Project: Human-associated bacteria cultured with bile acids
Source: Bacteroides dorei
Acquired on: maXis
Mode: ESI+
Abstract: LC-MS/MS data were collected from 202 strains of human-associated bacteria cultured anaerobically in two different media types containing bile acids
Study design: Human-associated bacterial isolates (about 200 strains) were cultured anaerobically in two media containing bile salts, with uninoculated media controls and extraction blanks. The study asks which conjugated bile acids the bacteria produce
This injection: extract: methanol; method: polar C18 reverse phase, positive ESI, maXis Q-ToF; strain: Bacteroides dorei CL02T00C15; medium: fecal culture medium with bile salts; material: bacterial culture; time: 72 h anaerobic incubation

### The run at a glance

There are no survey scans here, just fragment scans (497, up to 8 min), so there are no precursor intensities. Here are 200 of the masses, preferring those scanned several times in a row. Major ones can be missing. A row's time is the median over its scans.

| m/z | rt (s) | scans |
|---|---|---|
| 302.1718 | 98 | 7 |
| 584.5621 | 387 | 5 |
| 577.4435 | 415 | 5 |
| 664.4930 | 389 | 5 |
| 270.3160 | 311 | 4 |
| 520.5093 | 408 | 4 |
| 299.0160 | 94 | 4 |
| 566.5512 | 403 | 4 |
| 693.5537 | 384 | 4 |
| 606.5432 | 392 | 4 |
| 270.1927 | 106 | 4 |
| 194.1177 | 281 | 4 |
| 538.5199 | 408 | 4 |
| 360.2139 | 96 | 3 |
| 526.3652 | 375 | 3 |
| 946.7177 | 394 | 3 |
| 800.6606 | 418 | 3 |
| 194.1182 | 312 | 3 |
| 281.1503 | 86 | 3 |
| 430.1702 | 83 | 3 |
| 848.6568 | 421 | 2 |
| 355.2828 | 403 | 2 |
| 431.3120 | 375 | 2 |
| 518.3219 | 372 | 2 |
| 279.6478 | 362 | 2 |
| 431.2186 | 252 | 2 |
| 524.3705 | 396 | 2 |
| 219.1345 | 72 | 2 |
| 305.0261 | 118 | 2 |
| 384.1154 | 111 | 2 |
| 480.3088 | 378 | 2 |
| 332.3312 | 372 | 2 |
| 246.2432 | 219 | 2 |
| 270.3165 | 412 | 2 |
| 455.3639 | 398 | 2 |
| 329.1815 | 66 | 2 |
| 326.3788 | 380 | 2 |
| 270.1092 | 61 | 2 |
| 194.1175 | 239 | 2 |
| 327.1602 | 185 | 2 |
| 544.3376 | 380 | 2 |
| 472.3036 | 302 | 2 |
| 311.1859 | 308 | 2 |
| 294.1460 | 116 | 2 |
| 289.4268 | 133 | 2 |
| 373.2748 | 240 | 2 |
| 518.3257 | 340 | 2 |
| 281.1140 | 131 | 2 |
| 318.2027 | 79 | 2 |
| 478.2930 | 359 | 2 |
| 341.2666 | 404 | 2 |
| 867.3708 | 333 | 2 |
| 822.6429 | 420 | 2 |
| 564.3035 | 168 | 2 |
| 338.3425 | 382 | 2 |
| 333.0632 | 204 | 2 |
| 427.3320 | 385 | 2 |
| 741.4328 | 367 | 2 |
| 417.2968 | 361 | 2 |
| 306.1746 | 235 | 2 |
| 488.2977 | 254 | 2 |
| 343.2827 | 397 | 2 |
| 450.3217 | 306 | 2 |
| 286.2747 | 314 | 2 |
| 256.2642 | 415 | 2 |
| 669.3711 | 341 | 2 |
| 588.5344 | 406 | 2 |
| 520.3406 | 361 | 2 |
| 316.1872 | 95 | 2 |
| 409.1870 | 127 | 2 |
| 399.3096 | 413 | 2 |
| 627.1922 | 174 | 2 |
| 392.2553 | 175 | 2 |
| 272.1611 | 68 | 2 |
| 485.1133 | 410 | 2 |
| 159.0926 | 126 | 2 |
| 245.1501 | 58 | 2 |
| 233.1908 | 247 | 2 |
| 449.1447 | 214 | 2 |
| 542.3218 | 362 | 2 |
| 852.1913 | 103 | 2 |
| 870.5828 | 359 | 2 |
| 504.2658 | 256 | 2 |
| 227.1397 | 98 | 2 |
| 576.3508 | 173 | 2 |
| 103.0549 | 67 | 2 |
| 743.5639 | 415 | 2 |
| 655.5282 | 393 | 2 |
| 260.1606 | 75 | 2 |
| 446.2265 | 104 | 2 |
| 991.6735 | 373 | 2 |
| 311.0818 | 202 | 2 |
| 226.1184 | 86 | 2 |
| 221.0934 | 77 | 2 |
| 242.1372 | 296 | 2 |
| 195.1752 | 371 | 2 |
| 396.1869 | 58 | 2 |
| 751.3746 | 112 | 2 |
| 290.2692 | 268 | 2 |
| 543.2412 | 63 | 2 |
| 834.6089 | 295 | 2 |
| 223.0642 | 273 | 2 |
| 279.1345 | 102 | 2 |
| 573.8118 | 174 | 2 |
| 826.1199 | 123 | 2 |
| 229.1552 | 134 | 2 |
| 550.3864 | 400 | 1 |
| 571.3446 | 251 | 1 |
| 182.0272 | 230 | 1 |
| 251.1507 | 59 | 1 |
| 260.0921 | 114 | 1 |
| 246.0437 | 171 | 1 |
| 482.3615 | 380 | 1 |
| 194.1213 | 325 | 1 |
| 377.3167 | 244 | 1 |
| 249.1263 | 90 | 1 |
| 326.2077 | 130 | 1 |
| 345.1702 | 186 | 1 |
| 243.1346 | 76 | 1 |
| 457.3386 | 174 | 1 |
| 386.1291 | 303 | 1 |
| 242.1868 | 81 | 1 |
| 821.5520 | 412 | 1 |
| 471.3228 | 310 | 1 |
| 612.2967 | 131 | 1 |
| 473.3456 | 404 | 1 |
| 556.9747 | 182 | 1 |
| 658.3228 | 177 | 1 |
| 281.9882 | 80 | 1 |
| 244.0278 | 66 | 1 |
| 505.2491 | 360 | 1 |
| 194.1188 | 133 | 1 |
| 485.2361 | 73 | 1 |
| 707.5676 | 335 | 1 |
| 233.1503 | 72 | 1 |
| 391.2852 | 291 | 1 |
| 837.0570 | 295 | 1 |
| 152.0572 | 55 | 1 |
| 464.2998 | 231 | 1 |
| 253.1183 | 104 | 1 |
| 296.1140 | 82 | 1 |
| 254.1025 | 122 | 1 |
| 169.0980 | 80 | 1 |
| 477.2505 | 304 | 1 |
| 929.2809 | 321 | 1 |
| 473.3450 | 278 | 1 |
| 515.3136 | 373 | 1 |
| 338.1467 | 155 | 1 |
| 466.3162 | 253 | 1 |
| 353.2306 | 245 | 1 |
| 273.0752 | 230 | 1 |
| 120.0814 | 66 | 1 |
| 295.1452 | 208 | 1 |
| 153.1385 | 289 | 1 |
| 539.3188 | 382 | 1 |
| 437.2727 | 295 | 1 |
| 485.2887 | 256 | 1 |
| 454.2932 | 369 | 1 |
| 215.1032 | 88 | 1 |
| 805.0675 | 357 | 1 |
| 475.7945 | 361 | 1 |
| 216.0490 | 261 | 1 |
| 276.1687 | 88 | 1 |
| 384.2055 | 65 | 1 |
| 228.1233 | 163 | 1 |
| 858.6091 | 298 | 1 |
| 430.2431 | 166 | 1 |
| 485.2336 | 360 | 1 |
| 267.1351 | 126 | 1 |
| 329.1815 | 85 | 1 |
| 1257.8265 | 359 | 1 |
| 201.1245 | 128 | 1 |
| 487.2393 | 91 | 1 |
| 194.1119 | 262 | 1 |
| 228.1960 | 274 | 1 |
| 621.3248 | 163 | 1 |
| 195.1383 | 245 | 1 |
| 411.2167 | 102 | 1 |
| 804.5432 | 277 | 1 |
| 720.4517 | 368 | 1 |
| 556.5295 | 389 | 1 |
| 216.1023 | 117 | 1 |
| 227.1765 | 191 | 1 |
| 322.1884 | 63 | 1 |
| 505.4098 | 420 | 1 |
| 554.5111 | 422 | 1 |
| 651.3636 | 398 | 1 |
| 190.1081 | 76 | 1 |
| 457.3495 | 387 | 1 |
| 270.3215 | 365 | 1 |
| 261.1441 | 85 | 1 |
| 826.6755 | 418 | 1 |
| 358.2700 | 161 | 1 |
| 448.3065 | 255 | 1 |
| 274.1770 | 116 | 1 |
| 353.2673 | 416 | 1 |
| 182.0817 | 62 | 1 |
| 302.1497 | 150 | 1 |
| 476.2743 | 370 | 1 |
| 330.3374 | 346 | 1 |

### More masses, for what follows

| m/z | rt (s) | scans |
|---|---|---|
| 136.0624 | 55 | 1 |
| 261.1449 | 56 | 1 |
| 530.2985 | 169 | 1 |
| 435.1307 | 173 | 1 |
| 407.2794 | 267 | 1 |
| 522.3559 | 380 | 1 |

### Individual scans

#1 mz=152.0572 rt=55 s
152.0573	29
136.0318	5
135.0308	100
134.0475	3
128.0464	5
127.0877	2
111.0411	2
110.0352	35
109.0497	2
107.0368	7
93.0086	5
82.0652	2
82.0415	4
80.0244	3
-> guanine, C5H5N5O, [M+H]+, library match (level 2). SMILES Nc1nc(=O)c2[nH]cnc2[nH]1 The isomer Isoguanine (Nc1nc(=O)[nH]c2nc[nH]c12) fits about as well.
Peak assignments: 110.0352: C4H4N3O+ | 134.0475: C5H4N5+ | 135.0308: C5H3N4O+ | 152.0573: C5H6N5O+ (precursor)

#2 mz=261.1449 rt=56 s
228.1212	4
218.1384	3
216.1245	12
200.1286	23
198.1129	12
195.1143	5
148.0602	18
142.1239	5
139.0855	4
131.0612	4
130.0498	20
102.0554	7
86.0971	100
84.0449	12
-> [M+H]+ of C11H20N2O5; probably Leu-Glu, CC(C)CC(N)C(=O)NC(CCC(=O)O)C(=O)O or a near isomer. Confidence 0.81. Class: Carboxylic acids and derivatives.
Peak assignments: 84.0449: C4H6NO+ | 86.0971: C5H12N+ | 102.0554: C4H8NO2+ | 130.0498: C5H8NO3+ | 131.0612: C8H7N2+ | 142.1239: C8H16NO+ | 148.0602: C5H10NO4+ | 195.1143: C10H15N2O2+ | 198.1129: C10H16NO3+ | 200.1286: C10H18NO3+ | 216.1245: C10H18NO4+

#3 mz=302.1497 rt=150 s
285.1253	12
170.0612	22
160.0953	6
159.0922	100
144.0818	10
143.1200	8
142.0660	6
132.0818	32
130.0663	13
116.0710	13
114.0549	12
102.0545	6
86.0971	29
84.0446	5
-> [M+H]+ of C16H19N3O3; probably trp-pro, NC(Cc1c[nH]c2ccccc12)C(=O)N1CCCC1C(=O)O or a near isomer. Confidence 0.77. Class: Carboxylic acids and derivatives.
Peak assignments: 84.0446: C4H6NO+ | 86.0971: C5H12N+ | 102.0545: C4H8NO2+ | 114.0549: C5H8NO2+ | 116.0710: C5H10NO2+ | 130.0663: C9H8N+ | 132.0818: C9H10N+ | 142.0660: C10H8N+ | 144.0818: C10H10N+ | 159.0922: C10H11N2+ | 170.0612: C11H8NO+ | 285.1253: C16H17N2O3+

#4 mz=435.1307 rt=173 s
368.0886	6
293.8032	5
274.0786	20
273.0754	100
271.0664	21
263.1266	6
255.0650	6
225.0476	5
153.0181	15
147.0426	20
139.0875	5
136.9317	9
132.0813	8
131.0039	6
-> [M+H]+ of C21H22O10; a weak lead is naringenin-7-O-glucoside, O=C1CC(c2ccc(O)cc2)Oc2cc(OC3OC(CO)C(O)C(O)C3O)cc(O)c21 or something close to it. Confidence 0.56.
Peak assignments: 153.0181: C7H5O4+ | 255.0650: C15H11O4+ | 271.0664: C8H15O10+ | 273.0754: C15H13O5+
Chance of each structure for C21H22O10 [M+H]+: 10% naringenin-7-O-glucoside, O=C1CC(c2ccc(O)cc2)Oc2cc(OC3OC(CO)C(O)C(O)C3O)cc(O)c21 | 7% Isosalipurposide, O=C(C=Cc1ccc(O)cc1)c1c(O)cc(O)cc1OC1OC(CO)C(O)C(O)C1O | 83% not listed

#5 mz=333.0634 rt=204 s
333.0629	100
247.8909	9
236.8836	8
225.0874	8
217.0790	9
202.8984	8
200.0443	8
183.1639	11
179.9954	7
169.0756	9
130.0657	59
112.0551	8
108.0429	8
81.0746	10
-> [M+Na]+ of C12H14N4O4S; probably Sulfadimethoxine, COc1cc(NS(=O)(=O)c2ccc(N)cc2)nc(OC)n1 or a near isomer. Another ion of the same compound would help confirm this. Confidence 0.78.
Peak assignments: 108.0429: C4H7NNaO+ | 130.0657: C9H8N+ | 200.0443: C8H7N3NaO2+ | 217.0790: C10H14N2NaS+ | 225.0874: C10H13N2O4+ | 333.0629: C12H14N4NaO4S+ (precursor)

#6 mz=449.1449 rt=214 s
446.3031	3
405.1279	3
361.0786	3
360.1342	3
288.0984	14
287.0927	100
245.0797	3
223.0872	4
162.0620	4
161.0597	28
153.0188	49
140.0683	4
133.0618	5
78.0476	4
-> [M+H]+ of C22H24O10; probably Isosakuranin, COc1ccc(C2CC(=O)c3c(O)cc(OC4OC(CO)C(O)C(O)C4O)cc3O2)cc1 or a near isomer. Confidence 0.84. Class: Flavonoids.
Peak assignments: 153.0188: C7H5O4+ | 161.0597: C10H9O2+ | 287.0927: C16H15O5+
Chance of each structure for C22H24O10 [M+H]+: 10% Isosakuranin, COc1ccc(C2CC(=O)c3c(O)cc(OC4OC(CO)C(O)C(O)C4O)cc3O2)cc1 | 90% not listed

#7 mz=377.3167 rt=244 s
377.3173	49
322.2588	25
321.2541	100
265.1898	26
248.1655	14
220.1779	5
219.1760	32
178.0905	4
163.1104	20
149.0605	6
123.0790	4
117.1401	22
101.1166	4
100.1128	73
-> [M+H]+ of C23H40N2O2, probably CC(C)(C)c1cc(CCC(=O)NCCCCCCN)cc(C(C)(C)C)c1O. Confidence 0.78. Class: Benzene and substituted derivatives.
Peak assignments: 100.1128: C6H14N+ (*CCCCCCN) | 117.1401: C6H17N2+ (*NCCCCCCN) | 149.0605: C9H9O2+ | 219.1760: C15H23O+ (*Cc1cc(C(C)(C)C)c(O)c(C(C)(C)C)c1) | 248.1655: C15H22NO2+ | 321.2541: C19H33N2O2+ (*c1cc(CCC(=O)NCCCCCCN)cc(C(C)(C)C)c1O) | 377.3173: C23H41N2O2+ (precursor)
Chance of each structure for C23H40N2O2 [M+H]+: 78% CC(C)(C)c1cc(CCC(=O)NCCCCCCN)cc(C(C)(C)C)c1O | 22% not listed

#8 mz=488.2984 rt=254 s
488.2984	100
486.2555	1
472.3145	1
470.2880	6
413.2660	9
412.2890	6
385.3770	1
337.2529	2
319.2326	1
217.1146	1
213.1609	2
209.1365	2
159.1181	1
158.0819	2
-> [M+Na]+ of C26H43NO6: glycocholic acid, CC(CCC(=O)NCC(=O)O)C1CCC2C3C(O)CC4CC(O)CCC4(C)C3CC(O)C12C, or an isomer much like it. Confidence 0.95. Class: Steroids and steroid derivatives.
Peak assignments: 158.0819: C7H12NO3+ | 159.1181: C12H15+ | 319.2326: C23H29N+• | 412.2890: C26H38NO3+ | 413.2660: C24H38NaO4+ | 470.2880: C26H41NNaO5+ | 488.2984: C26H43NNaO6+ (precursor)
Chance of each structure for C26H43NO6 [M+Na]+: 48% glycocholic acid, CC(CCC(=O)NCC(=O)O)C1CCC2C3C(O)CC4CC(O)CCC4(C)C3CC(O)C12C | 6% CC(CCC(=O)NCC(=O)O)C1CCC2C3(O)CCC4CC(O)CCC4(C)C3CC(O)C12C | 4% glycohyocholic acid, CC(CCC(=O)NCC(=O)O)C1CCC2C3C(O)C(O)C4CC(O)CCC4(C)C3CCC12C | 3% CC(CCC(=O)NCC(=O)O)C1CCC2C3CC(O)C4CC(O)CCC4(C)C3CC(O)C12C | 39% not listed

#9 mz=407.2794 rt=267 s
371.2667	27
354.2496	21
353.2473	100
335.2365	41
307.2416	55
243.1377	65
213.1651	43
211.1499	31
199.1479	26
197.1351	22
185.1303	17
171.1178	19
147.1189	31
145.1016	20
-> C24H38O5, [M+H]+: 3-alpha-7-beta-12-keto or an isomer (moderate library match). CC(CCC(=O)O)C1CCC2C3C(O)CC4CC(O)CCC4(C)C3CC(=O)C12C. Belongs to Lipids and lipid-like molecules > Steroids and steroid derivatives.
Peak assignments: 145.1016: C11H13+ | 171.1178: C13H15+ | 199.1479: C15H19+ | 211.1499: C16H19+ | 213.1651: C16H21+ | 307.2416: C23H31+ | 335.2365: C24H31O+ | 353.2473: C24H33O2+

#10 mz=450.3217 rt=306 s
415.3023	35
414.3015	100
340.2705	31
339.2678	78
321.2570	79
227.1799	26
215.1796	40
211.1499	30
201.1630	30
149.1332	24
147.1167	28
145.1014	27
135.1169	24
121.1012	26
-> [M+H]+ of C26H43NO5, probably Glycoursodeoxycholic acid, CC(CCC(=O)NCC(=O)O)C1CCC2C3C(O)CC4CC(O)CCC4(C)C3CCC12C. Confidence 0.80. Class: Steroids and steroid derivatives.
Peak assignments: 121.1012: C9H13+ | 135.1169: C10H15+ | 145.1014: C11H13+ | 147.1167: C11H15+ | 149.1332: C11H17+ | 211.1499: C16H19+ | 215.1796: C16H23+ | 227.1799: C17H23+ | 321.2570: C24H33+ | 339.2678: C24H35O+ | 414.3015: C26H40NO3+
Chance of each structure for C26H43NO5 [M+H]+: 80% Glycoursodeoxycholic acid, CC(CCC(=O)NCC(=O)O)C1CCC2C3C(O)CC4CC(O)CCC4(C)C3CCC12C | 3% glycodeoxycholic acid, CC(CCC(=O)NCC(=O)O)C1CCC2C3CCC4CC(O)CCC4(C)C3CC(O)C12C | 17% not listed

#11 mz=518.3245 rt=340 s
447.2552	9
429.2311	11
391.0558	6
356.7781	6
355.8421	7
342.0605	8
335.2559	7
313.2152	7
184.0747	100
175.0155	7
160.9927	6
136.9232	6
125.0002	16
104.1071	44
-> LPC 18:3, C26H48NO7P, [M+H]+; lysophosphatidylcholine by its class-specific fragments. The chain is known only by its carbons and double bonds.
Peak assignments: 104.1071: C5H14NO+ | 125.0002: C2H6O4P+ | 175.0155: C6H8O4P+ | 184.0747: C5H15NO4P+ | 313.2152: C14H34O5P+ | 429.2311: C21H36NO6P+•

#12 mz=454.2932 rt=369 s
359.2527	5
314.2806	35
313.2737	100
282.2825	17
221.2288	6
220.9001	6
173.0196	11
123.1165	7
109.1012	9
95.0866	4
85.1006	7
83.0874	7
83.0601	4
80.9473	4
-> lysophosphatidylethanolamine; LPE 16:0; C21H44NO7P; [M+H]+.
Peak assignments: 85.1006: C6H13+ | 95.0866: C7H11+ | 109.1012: C8H13+ | 123.1165: C9H15+ | 313.2737: C19H37O3+

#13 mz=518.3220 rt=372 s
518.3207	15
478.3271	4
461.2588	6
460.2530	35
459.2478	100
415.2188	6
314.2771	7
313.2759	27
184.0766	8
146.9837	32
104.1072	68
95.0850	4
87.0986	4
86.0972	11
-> [M+Na]+ of LPC 16:0, C24H50NO7P. Confidence 0.95.
Peak assignments: 86.0972: C5H12N+ | 95.0850: C7H11+ | 104.1072: C5H14NO+ | 146.9837: C4H4O4P+ | 184.0766: C12H10NO+ | 313.2759: C19H37O3+ | 459.2478: C21H41NaO7P+ | 518.3207: C24H50NNaO7P+ (precursor)

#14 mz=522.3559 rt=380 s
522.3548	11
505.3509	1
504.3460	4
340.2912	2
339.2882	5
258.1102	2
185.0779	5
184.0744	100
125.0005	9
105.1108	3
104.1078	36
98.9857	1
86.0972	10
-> Lipid: LPC 18:1 (C26H52NO7P, [M+H]+). Double-bond position and branching are not determined.
Peak assignments: 86.0972: C5H12N+ | 104.1078: C5H14NO+ | 125.0005: C2H6O4P+ | 184.0744: C5H15NO4P+ | 504.3460: C26H51NO6P+ | 522.3548: C26H53NO7P+ (precursor)

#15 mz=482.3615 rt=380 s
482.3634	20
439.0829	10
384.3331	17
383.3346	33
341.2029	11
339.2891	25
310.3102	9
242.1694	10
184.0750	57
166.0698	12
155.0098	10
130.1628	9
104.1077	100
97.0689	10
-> Probably LPC O-16:0, C24H52NO6P, as [M+H]+. This scan alone may not settle the call. Confidence 0.84.
Peak assignments: 104.1077: C5H14NO+ | 184.0750: C5H15NO4P+ | 310.3102: C20H40NO+ | 339.2891: C21H39O3+ | 482.3634: C24H53NO6P+ (precursor)

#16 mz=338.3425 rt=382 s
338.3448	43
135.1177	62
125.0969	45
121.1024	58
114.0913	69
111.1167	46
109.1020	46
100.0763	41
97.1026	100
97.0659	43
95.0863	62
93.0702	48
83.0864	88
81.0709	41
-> C22H43NO, [M+H]+: FA 22:1 amide or an isomer (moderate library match). The chain is known only by its carbons and double bonds.
Peak assignments: 81.0709: C6H9+ | 83.0864: C6H11+ | 93.0702: C7H9+ | 95.0863: C7H11+ | 97.0659: C6H9O+ | 97.1026: C7H13+ | 100.0763: C5H10NO+ | 109.1020: C8H13+ | 111.1167: C8H15+ | 114.0913: C6H12NO+ | 121.1024: C9H13+ | 125.0969: C8H13O+ | 135.1177: C10H15+ | 338.3448: C22H44NO+ (precursor)

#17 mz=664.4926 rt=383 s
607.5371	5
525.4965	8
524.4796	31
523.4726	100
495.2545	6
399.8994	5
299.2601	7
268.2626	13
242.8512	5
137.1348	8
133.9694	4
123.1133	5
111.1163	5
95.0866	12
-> Level 3: PE 30:0 | C35H70NO8P | [M+H]+. Sum composition; the individual chains are not resolved.
Peak assignments: 95.0866: C7H11+ | 111.1163: C8H15+ | 299.2601: C18H35O3+ | 523.4726: C33H63O4+

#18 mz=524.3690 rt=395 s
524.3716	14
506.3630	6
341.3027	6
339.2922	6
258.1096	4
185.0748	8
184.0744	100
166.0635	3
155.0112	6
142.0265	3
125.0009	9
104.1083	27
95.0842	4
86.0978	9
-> lysophosphatidylcholine; LPC 18:0; C26H54NO7P; [M+H]+. The spectrum gives chain length, not branching or attachment site.
Peak assignments: 104.1083: C5H14NO+ | 125.0009: C2H6O4P+ | 155.0112: C3H8O5P+ | 184.0744: C5H15NO4P+ | 339.2922: C21H39O3+ | 506.3630: C26H53NO6P+ | 524.3716: C26H55NO7P+ (precursor)

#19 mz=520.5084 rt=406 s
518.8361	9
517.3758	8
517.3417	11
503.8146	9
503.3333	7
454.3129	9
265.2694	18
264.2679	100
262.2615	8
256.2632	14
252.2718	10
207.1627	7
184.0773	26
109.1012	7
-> [M+H-H2O]+ of Cer 18:1;O2/16:0, C34H67NO3 (rule-based lipid annotation). Double-bond positions are not determined.
Peak assignments: 109.1012: C8H13+ | 256.2632: C16H34NO+

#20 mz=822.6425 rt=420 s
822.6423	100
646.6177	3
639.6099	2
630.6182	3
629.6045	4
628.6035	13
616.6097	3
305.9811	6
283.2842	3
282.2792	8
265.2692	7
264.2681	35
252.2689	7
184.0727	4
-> Probably HexCer 40:1;O3, C46H89NO9, as [M+Na]+. This scan alone may not settle the call. Confidence 0.71.
Peak assignments: 252.2689: C17H34N+ | 282.2792: C18H36NO+ | 822.6423: C46H89NNaO9+ (precursor)

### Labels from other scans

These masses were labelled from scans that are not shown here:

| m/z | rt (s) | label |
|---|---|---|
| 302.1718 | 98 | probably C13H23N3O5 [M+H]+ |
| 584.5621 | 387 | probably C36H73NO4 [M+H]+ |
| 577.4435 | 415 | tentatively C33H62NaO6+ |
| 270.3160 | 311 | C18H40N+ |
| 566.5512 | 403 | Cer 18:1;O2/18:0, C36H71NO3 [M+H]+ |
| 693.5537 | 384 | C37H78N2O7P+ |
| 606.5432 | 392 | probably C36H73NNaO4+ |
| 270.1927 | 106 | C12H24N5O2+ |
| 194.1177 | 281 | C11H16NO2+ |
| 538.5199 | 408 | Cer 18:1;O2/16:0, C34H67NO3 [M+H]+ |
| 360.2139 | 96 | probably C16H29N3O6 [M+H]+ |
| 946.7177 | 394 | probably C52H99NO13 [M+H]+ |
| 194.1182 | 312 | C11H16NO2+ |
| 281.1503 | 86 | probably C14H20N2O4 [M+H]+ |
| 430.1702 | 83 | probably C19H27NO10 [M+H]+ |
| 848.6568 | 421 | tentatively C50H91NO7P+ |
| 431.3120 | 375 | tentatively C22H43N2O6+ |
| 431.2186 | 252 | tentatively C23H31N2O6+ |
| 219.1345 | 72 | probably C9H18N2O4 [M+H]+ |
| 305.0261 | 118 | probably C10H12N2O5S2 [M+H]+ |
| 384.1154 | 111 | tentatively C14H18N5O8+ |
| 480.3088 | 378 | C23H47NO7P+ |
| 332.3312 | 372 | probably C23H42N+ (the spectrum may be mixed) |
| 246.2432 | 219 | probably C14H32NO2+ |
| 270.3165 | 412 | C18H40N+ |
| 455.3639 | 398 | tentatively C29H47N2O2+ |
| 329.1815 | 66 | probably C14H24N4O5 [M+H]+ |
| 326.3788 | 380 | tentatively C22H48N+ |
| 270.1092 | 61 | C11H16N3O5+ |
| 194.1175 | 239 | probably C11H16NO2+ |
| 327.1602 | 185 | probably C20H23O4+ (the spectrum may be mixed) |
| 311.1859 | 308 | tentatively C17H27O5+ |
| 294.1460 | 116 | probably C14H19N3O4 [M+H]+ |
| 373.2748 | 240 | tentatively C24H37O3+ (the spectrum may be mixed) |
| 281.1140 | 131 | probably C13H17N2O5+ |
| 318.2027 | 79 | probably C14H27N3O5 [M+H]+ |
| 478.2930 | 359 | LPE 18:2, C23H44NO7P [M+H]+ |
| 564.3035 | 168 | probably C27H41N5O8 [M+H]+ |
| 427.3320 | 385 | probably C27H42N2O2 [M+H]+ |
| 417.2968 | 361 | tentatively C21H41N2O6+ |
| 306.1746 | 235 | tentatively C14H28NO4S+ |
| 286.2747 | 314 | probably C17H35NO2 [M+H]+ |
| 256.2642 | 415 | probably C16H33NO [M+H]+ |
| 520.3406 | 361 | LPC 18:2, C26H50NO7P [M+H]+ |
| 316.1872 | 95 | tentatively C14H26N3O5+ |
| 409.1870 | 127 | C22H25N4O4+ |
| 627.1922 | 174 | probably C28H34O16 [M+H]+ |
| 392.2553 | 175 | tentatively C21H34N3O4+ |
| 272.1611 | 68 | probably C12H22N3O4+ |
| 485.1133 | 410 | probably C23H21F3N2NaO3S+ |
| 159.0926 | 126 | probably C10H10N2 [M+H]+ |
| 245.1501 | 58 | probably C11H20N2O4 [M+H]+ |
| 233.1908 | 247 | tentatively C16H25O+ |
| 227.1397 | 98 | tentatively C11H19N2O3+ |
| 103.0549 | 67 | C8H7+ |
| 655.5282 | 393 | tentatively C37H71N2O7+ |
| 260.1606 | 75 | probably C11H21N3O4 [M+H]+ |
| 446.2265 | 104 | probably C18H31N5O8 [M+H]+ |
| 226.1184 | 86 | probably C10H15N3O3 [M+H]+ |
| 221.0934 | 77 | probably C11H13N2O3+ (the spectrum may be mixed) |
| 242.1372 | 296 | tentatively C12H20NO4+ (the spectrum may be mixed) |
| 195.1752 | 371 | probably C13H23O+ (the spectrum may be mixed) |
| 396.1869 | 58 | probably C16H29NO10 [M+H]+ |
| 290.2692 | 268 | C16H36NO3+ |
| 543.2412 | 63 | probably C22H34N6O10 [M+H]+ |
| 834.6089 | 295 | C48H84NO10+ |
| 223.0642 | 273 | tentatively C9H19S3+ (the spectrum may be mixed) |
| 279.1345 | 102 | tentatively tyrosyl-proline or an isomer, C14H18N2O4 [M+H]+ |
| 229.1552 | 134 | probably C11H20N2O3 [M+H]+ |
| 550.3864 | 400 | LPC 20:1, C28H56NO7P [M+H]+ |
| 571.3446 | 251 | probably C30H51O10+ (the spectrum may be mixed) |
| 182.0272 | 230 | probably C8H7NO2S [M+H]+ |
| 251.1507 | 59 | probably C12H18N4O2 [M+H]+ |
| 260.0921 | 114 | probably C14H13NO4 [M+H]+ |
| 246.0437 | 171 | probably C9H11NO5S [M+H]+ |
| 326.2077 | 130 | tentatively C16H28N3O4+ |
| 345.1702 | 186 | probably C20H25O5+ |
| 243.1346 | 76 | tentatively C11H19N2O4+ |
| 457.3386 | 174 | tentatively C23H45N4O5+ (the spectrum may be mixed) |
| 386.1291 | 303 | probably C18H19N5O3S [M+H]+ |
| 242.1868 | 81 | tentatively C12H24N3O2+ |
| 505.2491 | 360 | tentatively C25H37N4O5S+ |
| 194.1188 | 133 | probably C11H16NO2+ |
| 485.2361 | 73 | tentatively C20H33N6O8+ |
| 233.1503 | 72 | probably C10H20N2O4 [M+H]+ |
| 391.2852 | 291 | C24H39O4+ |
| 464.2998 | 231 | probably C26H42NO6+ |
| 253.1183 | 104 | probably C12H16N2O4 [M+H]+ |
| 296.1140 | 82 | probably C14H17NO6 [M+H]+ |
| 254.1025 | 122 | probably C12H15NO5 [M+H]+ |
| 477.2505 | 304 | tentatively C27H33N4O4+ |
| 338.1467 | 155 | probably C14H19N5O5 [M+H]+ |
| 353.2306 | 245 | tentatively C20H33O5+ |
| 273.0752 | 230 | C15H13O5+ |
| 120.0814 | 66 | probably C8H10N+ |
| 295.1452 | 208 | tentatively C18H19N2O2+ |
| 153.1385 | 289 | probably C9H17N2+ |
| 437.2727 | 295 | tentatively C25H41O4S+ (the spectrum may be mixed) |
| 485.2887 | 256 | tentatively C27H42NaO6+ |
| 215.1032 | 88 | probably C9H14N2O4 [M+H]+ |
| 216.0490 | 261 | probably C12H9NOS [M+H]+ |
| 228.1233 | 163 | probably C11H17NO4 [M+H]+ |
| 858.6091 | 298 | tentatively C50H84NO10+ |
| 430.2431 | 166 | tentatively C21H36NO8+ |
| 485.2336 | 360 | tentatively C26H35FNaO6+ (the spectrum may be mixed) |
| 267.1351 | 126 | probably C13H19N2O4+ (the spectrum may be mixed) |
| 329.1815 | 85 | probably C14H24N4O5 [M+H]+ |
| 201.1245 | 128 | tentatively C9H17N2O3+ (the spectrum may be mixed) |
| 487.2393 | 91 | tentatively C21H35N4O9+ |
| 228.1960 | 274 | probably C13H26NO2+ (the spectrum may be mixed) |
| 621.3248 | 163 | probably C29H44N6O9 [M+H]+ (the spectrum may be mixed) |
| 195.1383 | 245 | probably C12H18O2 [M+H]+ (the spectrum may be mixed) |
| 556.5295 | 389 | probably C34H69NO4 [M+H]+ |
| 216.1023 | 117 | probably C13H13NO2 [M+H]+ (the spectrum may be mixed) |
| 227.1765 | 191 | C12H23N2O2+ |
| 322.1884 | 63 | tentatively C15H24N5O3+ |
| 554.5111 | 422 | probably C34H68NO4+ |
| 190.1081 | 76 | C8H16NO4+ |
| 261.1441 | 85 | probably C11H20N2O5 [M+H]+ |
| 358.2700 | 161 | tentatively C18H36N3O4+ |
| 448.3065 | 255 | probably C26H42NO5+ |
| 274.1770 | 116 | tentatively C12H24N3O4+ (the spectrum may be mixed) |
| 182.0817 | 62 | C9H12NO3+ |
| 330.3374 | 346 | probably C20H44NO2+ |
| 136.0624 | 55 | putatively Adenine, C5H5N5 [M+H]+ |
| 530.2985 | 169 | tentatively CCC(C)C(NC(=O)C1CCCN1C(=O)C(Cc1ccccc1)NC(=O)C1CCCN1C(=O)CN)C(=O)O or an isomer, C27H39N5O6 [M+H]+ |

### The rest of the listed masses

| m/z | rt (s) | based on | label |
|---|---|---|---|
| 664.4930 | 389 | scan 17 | PE 30:0, C35H70NO8P [M+H]+ |
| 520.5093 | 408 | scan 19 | Cer 18:1;O2/16:0, C34H67NO3 [M+H-H2O]+ |
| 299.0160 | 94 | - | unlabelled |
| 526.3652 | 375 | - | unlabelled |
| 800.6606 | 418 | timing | probably [M+H]+ of the molecule that gives 822.6429 (likely HexCer 40:1;O3) |
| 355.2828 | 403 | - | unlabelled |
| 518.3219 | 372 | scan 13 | LPC 16:0, C24H50NO7P [M+Na]+ |
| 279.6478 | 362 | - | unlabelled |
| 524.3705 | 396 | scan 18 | LPC 18:0, C26H54NO7P [M+H]+ |
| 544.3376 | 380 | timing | probably [M+Na]+ of the molecule that gives 522.3559 (LPC 18:1) |
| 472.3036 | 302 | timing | probably [M+Na]+ of the molecule that gives 450.3217 (likely Glycoursodeoxycholic acid) |
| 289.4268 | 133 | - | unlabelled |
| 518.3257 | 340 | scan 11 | LPC 18:3, C26H48NO7P [M+H]+ |
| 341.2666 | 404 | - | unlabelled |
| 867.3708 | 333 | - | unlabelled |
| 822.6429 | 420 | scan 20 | likely HexCer 40:1;O3, C46H89NO9 [M+Na]+ |
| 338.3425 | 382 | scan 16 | tentatively FA 22:1 amide or an isomer, C22H43NO [M+H]+, usually a lab contaminant |
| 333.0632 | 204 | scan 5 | likely Sulfadimethoxine or an isomer, C12H14N4O4S [M+Na]+, often an added standard |
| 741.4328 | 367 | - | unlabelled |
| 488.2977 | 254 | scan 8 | glycocholic acid or an isomer, C26H43NO6 [M+Na]+ |
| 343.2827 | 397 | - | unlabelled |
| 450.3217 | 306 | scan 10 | likely Glycoursodeoxycholic acid, C26H43NO5 [M+H]+ |
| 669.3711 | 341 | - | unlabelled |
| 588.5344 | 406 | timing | probably [M+Na]+ of the molecule that gives 566.5512 (Cer 18:1;O2/18:0) |
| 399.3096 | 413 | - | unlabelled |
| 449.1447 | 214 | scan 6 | likely Isosakuranin or an isomer, C22H24O10 [M+H]+ |
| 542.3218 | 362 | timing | probably [M+Na]+ of the molecule that gives 520.3406 (LPC 18:2) |
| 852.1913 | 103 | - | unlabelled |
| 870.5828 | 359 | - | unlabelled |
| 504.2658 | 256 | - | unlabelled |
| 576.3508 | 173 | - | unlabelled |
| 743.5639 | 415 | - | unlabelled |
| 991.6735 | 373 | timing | probably [2M+H]+ of the molecule that gives 518.3219 (LPC 16:0) |
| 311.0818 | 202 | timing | probably [M+H]+ of the molecule that gives 333.0632 (likely Sulfadimethoxine or an isomer), often an added standard |
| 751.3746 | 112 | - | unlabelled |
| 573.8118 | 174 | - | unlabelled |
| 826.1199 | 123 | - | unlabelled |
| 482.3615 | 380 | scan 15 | likely LPC O-16:0, C24H52NO6P [M+H]+ |
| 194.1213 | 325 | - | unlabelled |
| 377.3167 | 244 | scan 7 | likely CC(C)(C)c1cc(CCC(=O)NCCCCCCN)cc(C(C)(C)C)c1O, C23H40N2O2 [M+H]+, usually a lab contaminant |
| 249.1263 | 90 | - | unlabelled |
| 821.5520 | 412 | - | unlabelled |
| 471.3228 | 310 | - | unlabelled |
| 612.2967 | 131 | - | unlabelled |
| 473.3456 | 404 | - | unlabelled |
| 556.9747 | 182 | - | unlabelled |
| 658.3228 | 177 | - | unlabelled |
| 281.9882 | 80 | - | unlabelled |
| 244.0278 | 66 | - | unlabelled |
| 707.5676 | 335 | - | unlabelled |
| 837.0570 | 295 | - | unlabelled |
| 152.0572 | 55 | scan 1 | putatively guanine or an isomer, C5H5N5O [M+H]+ |
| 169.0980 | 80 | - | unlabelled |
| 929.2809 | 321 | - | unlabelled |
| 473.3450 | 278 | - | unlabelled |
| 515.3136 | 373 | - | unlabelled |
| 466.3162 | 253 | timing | probably [M+H]+ of the molecule that gives 488.2977 (glycocholic acid or an isomer) |
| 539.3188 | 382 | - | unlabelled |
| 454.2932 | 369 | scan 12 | LPE 16:0, C21H44NO7P [M+H]+ |
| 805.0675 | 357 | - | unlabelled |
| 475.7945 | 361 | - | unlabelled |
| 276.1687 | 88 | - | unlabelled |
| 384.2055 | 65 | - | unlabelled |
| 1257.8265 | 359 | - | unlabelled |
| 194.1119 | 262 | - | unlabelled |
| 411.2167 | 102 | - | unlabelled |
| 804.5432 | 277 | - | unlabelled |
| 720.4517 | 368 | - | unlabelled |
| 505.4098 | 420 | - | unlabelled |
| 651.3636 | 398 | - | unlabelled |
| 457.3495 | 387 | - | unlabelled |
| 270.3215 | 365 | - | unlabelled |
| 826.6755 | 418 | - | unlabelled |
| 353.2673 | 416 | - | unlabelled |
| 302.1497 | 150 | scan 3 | likely trp-pro or an isomer, C16H19N3O3 [M+H]+ |
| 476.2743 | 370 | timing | probably [M+Na]+ of the molecule that gives 454.2932 (LPE 16:0) |
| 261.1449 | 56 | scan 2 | likely Leu-Glu or an isomer, C11H20N2O5 [M+H]+ |
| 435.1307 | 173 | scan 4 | tentatively naringenin-7-O-glucoside or an isomer, C21H22O10 [M+H]+ |
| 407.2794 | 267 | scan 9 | tentatively 3-alpha-7-beta-12-keto or an isomer, C24H38O5 [M+H]+ |
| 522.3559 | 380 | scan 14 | LPC 18:1, C26H52NO7P [M+H]+ |

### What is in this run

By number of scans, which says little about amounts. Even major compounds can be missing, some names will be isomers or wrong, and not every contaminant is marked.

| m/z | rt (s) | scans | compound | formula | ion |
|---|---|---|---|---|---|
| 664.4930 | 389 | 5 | PE 30:0 | C35H70NO8P | [M+H]+ |
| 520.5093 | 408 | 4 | Cer 18:1;O2/16:0 | C34H67NO3 | [M+H-H2O]+ |
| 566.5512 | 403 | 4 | Cer 18:1;O2/18:0 | C36H71NO3 | [M+H]+ |
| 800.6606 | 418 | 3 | likely HexCer 40:1;O3 | C46H89NO9 | probably [M+H]+ |
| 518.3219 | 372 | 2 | LPC 16:0 | C24H50NO7P | [M+Na]+ |
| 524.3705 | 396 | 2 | LPC 18:0 | C26H54NO7P | [M+H]+ |
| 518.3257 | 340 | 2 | LPC 18:3 | C26H48NO7P | [M+H]+ |
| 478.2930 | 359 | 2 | LPE 18:2 | C23H44NO7P | [M+H]+ |
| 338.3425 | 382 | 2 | tentatively FA 22:1 amide or an isomer, usually a lab contaminant | C22H43NO | [M+H]+ |
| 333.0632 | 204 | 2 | likely Sulfadimethoxine or an isomer, often an added standard | C12H14N4O4S | [M+Na]+ |
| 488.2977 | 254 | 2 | glycocholic acid or an isomer | C26H43NO6 | [M+Na]+ |
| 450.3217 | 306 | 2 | likely Glycoursodeoxycholic acid | C26H43NO5 | [M+H]+ |
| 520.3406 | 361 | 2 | LPC 18:2 | C26H50NO7P | [M+H]+ |
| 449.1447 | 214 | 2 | likely Isosakuranin or an isomer | C22H24O10 | [M+H]+ |
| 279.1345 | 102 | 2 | tentatively tyrosyl-proline or an isomer | C14H18N2O4 | [M+H]+ |
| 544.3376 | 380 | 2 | LPC 18:1 | C26H52NO7P | probably [M+Na]+ |
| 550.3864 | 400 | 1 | LPC 20:1 | C28H56NO7P | [M+H]+ |
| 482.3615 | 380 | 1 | likely LPC O-16:0 | C24H52NO6P | [M+H]+ |
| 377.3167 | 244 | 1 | likely CC(C)(C)c1cc(CCC(=O)NCCCCCCN)cc(C(C)(C)C)c1O, usually a lab contaminant | C23H40N2O2 | [M+H]+ |
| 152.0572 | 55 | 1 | putatively guanine or an isomer | C5H5N5O | [M+H]+ |
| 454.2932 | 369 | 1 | LPE 16:0 | C21H44NO7P | [M+H]+ |
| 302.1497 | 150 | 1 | likely trp-pro or an isomer | C16H19N3O3 | [M+H]+ |
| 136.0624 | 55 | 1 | putatively Adenine | C5H5N5 | [M+H]+ |
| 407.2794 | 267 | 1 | tentatively 3-alpha-7-beta-12-keto or an isomer | C24H38O5 | [M+H]+ |
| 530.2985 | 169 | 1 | tentatively CCC(C)C(NC(=O)C1CCCN1C(=O)C(Cc1ccccc1)NC(=O)C1CCCN1C(=O)CN)C(=O)O or an isomer | C27H39N5O6 | [M+H]+ |
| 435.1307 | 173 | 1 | tentatively naringenin-7-O-glucoside or an isomer | C21H22O10 | [M+H]+ |
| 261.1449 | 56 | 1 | likely Leu-Glu or an isomer | C11H20N2O5 | [M+H]+ |